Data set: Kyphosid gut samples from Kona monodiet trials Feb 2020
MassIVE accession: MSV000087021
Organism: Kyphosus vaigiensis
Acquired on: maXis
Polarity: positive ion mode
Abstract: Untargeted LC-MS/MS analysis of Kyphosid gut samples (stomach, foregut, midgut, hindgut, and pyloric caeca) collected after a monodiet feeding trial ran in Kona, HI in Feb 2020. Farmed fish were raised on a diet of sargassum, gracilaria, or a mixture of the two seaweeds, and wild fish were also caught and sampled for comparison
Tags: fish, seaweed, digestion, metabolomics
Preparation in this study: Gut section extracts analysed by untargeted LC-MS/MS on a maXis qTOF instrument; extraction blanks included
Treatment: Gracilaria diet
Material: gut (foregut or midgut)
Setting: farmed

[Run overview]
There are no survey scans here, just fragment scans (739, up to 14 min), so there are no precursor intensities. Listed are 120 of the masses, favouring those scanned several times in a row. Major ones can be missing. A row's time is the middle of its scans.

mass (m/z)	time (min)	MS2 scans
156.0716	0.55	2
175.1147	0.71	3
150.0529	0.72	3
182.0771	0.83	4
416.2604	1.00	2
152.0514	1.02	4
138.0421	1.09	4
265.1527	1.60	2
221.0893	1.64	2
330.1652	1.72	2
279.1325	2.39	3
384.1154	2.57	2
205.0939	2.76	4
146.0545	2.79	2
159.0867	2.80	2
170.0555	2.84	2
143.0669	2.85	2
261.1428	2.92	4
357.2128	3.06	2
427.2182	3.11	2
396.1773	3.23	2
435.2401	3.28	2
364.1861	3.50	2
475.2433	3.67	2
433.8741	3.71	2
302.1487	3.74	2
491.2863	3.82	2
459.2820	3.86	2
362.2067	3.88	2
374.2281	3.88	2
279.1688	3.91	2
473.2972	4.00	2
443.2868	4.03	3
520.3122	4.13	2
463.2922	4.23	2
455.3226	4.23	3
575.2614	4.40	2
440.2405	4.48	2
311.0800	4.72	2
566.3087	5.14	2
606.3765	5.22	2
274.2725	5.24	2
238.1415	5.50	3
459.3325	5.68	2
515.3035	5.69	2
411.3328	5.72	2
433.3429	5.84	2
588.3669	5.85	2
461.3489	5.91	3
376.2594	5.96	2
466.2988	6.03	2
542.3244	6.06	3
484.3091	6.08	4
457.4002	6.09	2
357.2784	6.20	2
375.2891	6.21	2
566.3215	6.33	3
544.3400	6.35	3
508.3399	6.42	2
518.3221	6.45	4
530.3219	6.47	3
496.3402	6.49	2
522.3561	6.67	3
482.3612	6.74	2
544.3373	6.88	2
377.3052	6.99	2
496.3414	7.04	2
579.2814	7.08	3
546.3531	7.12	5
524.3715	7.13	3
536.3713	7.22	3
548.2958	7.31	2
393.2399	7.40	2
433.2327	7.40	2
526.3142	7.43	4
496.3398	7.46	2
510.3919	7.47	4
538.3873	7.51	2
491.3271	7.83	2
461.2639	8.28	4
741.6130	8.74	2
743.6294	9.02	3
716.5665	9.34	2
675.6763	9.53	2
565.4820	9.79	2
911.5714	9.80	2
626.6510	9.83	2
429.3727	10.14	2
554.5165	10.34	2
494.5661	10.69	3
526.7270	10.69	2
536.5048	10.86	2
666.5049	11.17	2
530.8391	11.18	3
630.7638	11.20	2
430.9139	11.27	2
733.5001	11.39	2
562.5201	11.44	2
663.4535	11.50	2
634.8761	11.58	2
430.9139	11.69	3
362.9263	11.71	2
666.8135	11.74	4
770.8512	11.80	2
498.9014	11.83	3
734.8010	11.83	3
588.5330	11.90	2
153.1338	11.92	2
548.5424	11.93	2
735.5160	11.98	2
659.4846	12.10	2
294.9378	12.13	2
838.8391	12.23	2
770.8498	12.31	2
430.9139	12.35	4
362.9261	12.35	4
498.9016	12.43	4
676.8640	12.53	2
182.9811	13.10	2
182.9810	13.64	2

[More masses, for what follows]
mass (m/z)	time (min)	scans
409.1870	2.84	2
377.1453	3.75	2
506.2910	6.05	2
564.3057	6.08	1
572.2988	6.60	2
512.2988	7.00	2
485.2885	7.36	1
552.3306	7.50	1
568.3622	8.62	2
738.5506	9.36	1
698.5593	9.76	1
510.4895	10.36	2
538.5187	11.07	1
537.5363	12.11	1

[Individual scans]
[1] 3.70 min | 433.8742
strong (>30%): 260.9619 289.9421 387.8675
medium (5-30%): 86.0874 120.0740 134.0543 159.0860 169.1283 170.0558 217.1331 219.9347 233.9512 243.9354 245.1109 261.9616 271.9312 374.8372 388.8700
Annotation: C9H9I2NO3, [M+H]+: 3,5-diiodo-l-tyrosine or an isomer (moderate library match). c1(I)cc(CC(N)C(=O)O)cc(I)c1O. Class: Carboxylic acids and derivatives.

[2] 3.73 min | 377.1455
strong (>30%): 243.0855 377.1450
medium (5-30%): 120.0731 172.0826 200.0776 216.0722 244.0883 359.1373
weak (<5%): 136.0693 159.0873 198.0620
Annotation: [M+H]+ of C17H20N4O6; best candidate, uncertain: Riboflavin, Cc1cc2nc3c(=O)[nH]c(=O)nc-3n(CC(O)C(O)C(O)CO)c2cc1C. (p = 0.57). Likely class: Pteridines and derivatives. This scan alone may not settle the call.
Possible structures for C17H20N4O6 [M+H]+ (probability):
  Riboflavin, Cc1cc2nc3c(=O)[nH]c(=O)nc-3n(CC(O)C(O)C(O)CO)c2cc1C: 0.57
  Cc1cc2nc3[nH]c(=O)n(CC(O)C(O)C(O)CO)c(=O)c3nc2cc1C: 0.08
  Cc1cc2nc(-c3nnco3)c(=O)n(CC(O)C(O)C(O)CO)c2cc1C: 0.07
  Cc1cccc2c1nc1c(=O)n(C)c(=O)nc-1n2CC(O)C(O)C(O)CO: 0.06
  none of these: 0.22
Fragment ions:
  377.1450 = precursor
  243.0855 = C11H15O6+

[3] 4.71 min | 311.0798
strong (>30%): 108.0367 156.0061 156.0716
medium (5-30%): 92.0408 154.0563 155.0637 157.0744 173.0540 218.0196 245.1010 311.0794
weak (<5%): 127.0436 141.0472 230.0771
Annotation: [M+H]+ of C12H14N4O4S; probably Sulfadimethoxine, COc1cc(NS(=O)(=O)c2ccc(N)cc2)nc(OC)n1 or a near isomer. (p = 0.73).
Possible structures for C12H14N4O4S [M+H]+ (probability):
  Sulfadimethoxine, COc1cc(NS(=O)(=O)c2ccc(N)cc2)nc(OC)n1: 0.24
  Sulfadoxine, COc1ncnc(NS(=O)(=O)c2ccc(N)cc2)c1OC: 0.11
  sulphamoprine, COc1cc(OC)nc(NS(=O)(=O)c2ccc(N)cc2)n1: 0.03
  none of these: 0.62
Fragment ions:
  311.0794 = precursor
  155.0637 = C7H11N2S+

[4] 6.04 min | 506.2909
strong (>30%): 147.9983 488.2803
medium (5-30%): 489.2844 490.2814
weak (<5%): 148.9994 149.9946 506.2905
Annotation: [M+Na]+ of C26H45NO5S; best candidate, uncertain: Taurolithocholic acid, CC(CCC(=O)NCCS(=O)(=O)O)C1CCC2C3CCC4CC(O)CCC4(C)C3CCC12C. (p = 0.54). Likely class: Steroids and steroid derivatives. This ion alone may not settle the call.
Fragment ions:
  506.2905 = precursor
  488.2803 = C26H43NNaO4S+ (H2O lost)

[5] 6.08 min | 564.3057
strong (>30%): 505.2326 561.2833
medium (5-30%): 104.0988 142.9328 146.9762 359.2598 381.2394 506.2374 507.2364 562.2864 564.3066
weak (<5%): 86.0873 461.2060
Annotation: Probably LPC 20:5, C28H48NO7P, as [M+Na]+.

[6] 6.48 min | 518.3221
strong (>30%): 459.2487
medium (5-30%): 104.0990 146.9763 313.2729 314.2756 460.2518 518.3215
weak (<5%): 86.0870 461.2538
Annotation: A weak lead: LPC 16:0, C24H50NO7P, [M+Na]+. (p = 0.60).
Fragment ions:
  518.3215 = precursor
  459.2487 = C21H41NaO7P+ (C3H9N lost)
  313.2729 = C19H37O3+

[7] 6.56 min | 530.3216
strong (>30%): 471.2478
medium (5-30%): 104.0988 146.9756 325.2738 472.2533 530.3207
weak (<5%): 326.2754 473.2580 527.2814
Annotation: Probably LPC 17:1, C25H50NO7P, as [M+Na]+. (p = 0.80).
Fragment ions:
  530.3207 = precursor
  471.2478 = C22H41NaO7P+ (C3H9N lost)
  325.2738 = C20H37O3+

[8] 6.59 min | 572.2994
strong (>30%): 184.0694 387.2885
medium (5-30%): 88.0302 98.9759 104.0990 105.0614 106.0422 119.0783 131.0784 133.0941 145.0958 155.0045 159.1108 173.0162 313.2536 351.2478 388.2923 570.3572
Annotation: A weak lead: LPS 22:5, C28H46NO9P, [M+H]+.

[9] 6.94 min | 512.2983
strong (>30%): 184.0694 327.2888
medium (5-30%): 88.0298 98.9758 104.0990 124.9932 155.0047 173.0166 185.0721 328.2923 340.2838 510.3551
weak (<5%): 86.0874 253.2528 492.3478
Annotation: A weak lead: LPS 17:0, C23H46NO9P, [M+H]+.

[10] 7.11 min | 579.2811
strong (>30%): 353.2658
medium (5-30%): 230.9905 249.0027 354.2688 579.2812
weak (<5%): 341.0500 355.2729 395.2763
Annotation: Probably SQMG 16:0, C25H48O11S, as [M+Na]+. (p = 0.75).
Fragment ions:
  579.2812 = precursor
  353.2658 = C19H38NaO4+
  341.0500 = C9H18NaO10S+

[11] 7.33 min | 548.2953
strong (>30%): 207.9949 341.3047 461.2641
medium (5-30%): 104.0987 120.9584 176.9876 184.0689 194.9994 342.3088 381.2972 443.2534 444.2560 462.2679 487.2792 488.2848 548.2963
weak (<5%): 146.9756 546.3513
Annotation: A weak lead: LPS 18:0, C24H48NO9P, [M+Na]+. (p = 0.63).
Fragment ions:
  548.2963 = precursor
  487.2792 = C23H45NaO7P+ (CH3NO2 lost)
  461.2641 = C21H43NaO7P+ (C3H5NO2 lost)
  443.2534 = C21H41NaO6P+
  381.2972 = C21H42NaO4+
  341.3047 = C21H41O3+

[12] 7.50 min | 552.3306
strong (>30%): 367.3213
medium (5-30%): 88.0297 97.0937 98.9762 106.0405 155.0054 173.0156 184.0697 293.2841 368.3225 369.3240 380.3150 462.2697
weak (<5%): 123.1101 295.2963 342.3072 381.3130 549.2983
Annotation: A weak lead: LPS 20:1, C26H50NO9P, [M+H]+. (p = 0.63).
Fragment ions:
  381.3130 = C20H46O4P+
  380.3150 = C23H42NO3+
  367.3213 = C23H43O3+
  293.2841 = C20H37O+

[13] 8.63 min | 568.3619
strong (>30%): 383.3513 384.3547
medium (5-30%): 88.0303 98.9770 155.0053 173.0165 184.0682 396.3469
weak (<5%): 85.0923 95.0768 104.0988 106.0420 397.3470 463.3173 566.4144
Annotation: A weak lead: LPS 21:0, C27H54NO9P, [M+H]+. (p = 0.69).
Fragment ions:
  396.3469 = C24H46NO3+
  383.3513 = C24H47O3+

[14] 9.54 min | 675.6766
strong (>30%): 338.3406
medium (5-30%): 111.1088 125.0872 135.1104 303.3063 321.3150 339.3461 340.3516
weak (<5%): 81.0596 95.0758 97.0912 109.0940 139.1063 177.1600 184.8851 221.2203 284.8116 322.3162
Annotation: A weak lead: FA 22:1 amide, C22H43NO, [2M+H]+. This ion alone may not settle the call. (p = 0.84).
Fragment ions:
  338.3406 = C22H44NO+
  321.3150 = C22H41O+
  177.1600 = C8H21N2O2+

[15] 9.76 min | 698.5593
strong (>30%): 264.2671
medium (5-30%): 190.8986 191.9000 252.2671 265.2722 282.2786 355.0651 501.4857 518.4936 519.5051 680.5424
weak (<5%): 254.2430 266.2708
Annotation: Level 3: HexCer 18:1;O2/16:1 | C40H75NO8 | [M+H]+.
Fragment ions:
  518.4936 = C34H64NO2+
  501.4857 = C31H65O4+
  282.2786 = C18H36NO+

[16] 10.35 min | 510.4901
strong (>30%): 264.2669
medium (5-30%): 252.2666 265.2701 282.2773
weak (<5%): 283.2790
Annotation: ceramide; Cer 18:1;O2/14:0; C32H63NO3; [M+H]+.

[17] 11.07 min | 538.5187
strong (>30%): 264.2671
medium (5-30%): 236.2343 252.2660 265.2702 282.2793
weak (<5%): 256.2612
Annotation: Level 3: Cer 18:1;O2/16:0 | C34H67NO3 | [M+H]+.
Fragment ions:
  282.2793 = C18H36NO+

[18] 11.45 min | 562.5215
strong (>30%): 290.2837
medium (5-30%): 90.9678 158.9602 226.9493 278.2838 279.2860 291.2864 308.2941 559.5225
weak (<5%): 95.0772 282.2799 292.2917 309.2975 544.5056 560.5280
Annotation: A weak lead: Cer 36:3;O2, C36H67NO3, [M+H]+. (p = 0.59).
Fragment ions:
  308.2941 = C20H38NO+
  290.2837 = C20H36N+
  278.2838 = C19H36N+

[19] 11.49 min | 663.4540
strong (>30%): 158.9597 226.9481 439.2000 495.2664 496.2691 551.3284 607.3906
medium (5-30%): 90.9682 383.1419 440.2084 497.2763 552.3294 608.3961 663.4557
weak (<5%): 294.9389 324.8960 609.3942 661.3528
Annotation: [M+H]+ of C42H63O4P; best candidate, uncertain: Tris(2,4-di-tert-butylphenyl)phosphate, CC(C)(C)c1ccc(OP(=O)(Oc2ccc(C(C)(C)C)cc2C(C)(C)C)Oc2ccc(C(C)(C)C)cc2C(C)(C)C)c(C(C)(C)C)c1.

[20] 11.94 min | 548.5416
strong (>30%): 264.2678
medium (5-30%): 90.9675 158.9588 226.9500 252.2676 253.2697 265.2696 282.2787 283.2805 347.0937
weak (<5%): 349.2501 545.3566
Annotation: The fragments point to ceramide: Cer 18:1;O2/18:0, C36H71NO3, [M+H-H2O]+.
Fragment ions:
  282.2787 = C18H36NO+
  264.2678 = C18H34N+
  252.2676 = C17H34N+

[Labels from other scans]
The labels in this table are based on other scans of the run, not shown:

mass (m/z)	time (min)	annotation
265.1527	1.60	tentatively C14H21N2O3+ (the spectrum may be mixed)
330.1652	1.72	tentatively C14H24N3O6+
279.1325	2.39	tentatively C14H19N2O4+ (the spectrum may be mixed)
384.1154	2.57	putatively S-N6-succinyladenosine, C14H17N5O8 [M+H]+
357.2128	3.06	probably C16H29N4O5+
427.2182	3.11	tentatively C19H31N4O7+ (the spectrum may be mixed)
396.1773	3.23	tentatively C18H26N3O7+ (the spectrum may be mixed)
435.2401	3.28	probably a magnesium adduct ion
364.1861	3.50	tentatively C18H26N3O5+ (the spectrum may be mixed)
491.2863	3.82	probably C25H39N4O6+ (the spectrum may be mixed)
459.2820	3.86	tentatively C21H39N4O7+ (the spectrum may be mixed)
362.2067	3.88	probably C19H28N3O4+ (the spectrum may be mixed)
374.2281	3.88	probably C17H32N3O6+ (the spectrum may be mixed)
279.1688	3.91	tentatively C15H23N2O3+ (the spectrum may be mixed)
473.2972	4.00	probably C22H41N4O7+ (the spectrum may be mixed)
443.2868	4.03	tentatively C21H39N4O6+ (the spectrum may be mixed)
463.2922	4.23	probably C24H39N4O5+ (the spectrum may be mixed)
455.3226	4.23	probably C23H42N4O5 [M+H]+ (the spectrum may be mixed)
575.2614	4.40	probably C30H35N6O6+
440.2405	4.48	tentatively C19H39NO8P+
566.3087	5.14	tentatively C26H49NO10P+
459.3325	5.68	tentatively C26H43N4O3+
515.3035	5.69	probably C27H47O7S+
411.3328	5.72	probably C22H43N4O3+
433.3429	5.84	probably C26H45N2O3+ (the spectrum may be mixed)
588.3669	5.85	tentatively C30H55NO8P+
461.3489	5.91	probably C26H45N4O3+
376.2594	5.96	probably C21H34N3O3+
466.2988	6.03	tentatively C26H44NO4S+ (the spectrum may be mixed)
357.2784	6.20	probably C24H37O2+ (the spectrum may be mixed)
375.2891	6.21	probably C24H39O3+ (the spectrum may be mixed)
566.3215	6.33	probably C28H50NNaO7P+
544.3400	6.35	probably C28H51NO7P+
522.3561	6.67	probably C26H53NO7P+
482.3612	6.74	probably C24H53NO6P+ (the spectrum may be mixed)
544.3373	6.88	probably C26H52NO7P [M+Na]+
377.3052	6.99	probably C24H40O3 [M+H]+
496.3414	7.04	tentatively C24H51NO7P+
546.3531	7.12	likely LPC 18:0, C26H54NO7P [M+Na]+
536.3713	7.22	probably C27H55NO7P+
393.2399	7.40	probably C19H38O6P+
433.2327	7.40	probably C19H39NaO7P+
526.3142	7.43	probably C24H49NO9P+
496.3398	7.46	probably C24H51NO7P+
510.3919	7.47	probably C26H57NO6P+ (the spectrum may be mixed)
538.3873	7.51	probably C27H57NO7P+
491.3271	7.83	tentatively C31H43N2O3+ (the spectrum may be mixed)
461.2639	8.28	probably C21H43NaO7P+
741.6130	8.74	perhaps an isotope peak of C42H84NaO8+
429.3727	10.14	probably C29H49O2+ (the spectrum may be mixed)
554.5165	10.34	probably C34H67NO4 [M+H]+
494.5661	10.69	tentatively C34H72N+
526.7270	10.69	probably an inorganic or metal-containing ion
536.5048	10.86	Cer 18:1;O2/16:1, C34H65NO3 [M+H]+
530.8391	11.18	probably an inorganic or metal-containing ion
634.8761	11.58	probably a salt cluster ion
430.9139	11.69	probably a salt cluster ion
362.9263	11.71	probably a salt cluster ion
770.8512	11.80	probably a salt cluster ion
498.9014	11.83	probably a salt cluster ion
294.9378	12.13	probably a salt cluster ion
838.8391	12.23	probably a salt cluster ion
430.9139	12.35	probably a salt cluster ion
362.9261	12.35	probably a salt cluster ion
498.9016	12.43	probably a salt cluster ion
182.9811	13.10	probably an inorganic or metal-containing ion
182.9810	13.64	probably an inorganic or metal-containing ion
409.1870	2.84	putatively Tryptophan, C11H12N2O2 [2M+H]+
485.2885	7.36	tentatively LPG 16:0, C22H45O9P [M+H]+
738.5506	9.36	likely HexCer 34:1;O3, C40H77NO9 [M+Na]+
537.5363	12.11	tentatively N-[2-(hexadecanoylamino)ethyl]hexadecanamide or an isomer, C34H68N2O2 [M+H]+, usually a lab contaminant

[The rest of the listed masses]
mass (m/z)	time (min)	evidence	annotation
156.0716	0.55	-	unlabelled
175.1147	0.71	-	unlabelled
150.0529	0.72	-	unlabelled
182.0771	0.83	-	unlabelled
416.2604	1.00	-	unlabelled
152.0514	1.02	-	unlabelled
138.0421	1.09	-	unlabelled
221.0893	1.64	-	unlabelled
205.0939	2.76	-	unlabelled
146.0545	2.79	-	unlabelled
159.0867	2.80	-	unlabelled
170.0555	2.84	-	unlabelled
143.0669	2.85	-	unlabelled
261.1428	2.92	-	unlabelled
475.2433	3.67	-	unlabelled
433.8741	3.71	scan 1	tentatively 3,5-diiodo-l-tyrosine or an isomer, C9H9I2NO3 [M+H]+
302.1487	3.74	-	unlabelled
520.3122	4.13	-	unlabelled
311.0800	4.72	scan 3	likely Sulfadimethoxine or an isomer, C12H14N4O4S [M+H]+, often an added standard
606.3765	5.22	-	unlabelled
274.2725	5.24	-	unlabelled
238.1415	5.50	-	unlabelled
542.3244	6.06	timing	probably [M+H]+ of the molecule that gives 564.3057 (likely LPC 20:5)
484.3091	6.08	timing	probably [M+H]+ of the molecule that gives 506.2910 (tentatively Taurolithocholic acid)
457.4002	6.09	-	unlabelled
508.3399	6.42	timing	probably [M+H]+ of the molecule that gives 530.3219 (likely LPC 17:1)
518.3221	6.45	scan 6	tentatively LPC 16:0, C24H50NO7P [M+Na]+
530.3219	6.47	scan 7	likely LPC 17:1, C25H50NO7P [M+Na]+
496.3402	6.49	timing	probably [M+H]+ of the molecule that gives 518.3221 (tentatively LPC 16:0)
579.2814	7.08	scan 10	likely SQMG 16:0, C25H48O11S [M+Na]+
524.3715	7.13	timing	probably [M+H]+ of the molecule that gives 546.3531 (likely LPC 18:0)
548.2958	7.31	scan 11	tentatively LPS 18:0, C24H48NO9P [M+Na]+
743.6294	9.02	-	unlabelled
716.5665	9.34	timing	probably [M+H]+ of the molecule that gives 738.5506 (likely HexCer 34:1;O3)
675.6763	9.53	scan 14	tentatively FA 22:1 amide, C22H43NO [2M+H]+, usually a lab contaminant
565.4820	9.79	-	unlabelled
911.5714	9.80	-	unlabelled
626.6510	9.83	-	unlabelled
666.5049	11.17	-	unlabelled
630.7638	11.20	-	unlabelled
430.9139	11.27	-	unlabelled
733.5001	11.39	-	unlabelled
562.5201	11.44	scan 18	tentatively Cer 36:3;O2, C36H67NO3 [M+H]+
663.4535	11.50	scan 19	tentatively Tris(2,4-di-tert-butylphenyl)phosphate, C42H63O4P [M+H]+, usually a lab contaminant
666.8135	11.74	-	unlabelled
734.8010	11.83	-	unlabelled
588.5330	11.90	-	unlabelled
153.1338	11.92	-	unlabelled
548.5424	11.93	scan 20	Cer 18:1;O2/18:0, C36H71NO3 [M+H-H2O]+
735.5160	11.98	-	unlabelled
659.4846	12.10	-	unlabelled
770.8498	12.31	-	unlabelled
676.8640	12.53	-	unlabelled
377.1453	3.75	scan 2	tentatively Riboflavin, C17H20N4O6 [M+H]+
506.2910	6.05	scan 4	tentatively Taurolithocholic acid, C26H45NO5S [M+Na]+
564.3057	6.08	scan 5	likely LPC 20:5, C28H48NO7P [M+Na]+
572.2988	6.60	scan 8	tentatively LPS 22:5, C28H46NO9P [M+H]+
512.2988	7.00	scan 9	tentatively LPS 17:0, C23H46NO9P [M+H]+
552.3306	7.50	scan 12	tentatively LPS 20:1, C26H50NO9P [M+H]+
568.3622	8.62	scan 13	tentatively LPS 21:0, C27H54NO9P [M+H]+
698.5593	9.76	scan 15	HexCer 18:1;O2/16:1, C40H75NO8 [M+H]+
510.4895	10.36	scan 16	Cer 18:1;O2/14:0, C32H63NO3 [M+H]+
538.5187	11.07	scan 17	Cer 18:1;O2/16:0, C34H67NO3 [M+H]+

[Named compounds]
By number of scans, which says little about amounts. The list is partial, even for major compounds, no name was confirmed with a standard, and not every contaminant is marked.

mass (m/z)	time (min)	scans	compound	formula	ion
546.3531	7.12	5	likely LPC 18:0	C26H54NO7P	[M+Na]+
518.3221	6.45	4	tentatively LPC 16:0	C24H50NO7P	[M+Na]+
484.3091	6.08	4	tentatively Taurolithocholic acid	C26H45NO5S	probably [M+H]+
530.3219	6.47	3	likely LPC 17:1	C25H50NO7P	[M+Na]+
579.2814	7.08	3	likely SQMG 16:0	C25H48O11S	[M+Na]+
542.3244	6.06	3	likely LPC 20:5	C28H48NO7P	probably [M+H]+
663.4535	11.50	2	tentatively Tris(2,4-di-tert-butylphenyl)phosphate, usually a lab contaminant	C42H63O4P	[M+H]+
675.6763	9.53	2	tentatively FA 22:1 amide, usually a lab contaminant	C22H43NO	[2M+H]+
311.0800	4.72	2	likely Sulfadimethoxine or an isomer, often an added standard	C12H14N4O4S	[M+H]+
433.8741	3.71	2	tentatively 3,5-diiodo-l-tyrosine or an isomer	C9H9I2NO3	[M+H]+
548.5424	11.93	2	Cer 18:1;O2/18:0	C36H71NO3	[M+H-H2O]+
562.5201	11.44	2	tentatively Cer 36:3;O2	C36H67NO3	[M+H]+
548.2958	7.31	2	tentatively LPS 18:0	C24H48NO9P	[M+Na]+
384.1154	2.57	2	putatively S-N6-succinyladenosine	C14H17N5O8	[M+H]+
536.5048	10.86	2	Cer 18:1;O2/16:1	C34H65NO3	[M+H]+
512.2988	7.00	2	tentatively LPS 17:0	C23H46NO9P	[M+H]+
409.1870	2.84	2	putatively Tryptophan	C11H12N2O2	[2M+H]+
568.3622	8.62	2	tentatively LPS 21:0	C27H54NO9P	[M+H]+
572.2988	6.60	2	tentatively LPS 22:5	C28H46NO9P	[M+H]+
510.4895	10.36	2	Cer 18:1;O2/14:0	C32H63NO3	[M+H]+
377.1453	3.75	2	tentatively Riboflavin	C17H20N4O6	[M+H]+
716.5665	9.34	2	likely HexCer 34:1;O3	C40H77NO9	probably [M+H]+
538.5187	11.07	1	Cer 18:1;O2/16:0	C34H67NO3	[M+H]+
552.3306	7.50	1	tentatively LPS 20:1	C26H50NO9P	[M+H]+
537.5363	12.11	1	tentatively N-[2-(hexadecanoylamino)ethyl]hexadecanamide or an isomer, usually a lab contaminant	C34H68N2O2	[M+H]+
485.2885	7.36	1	tentatively LPG 16:0	C22H45O9P	[M+H]+
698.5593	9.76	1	HexCer 18:1;O2/16:1	C40H75NO8	[M+H]+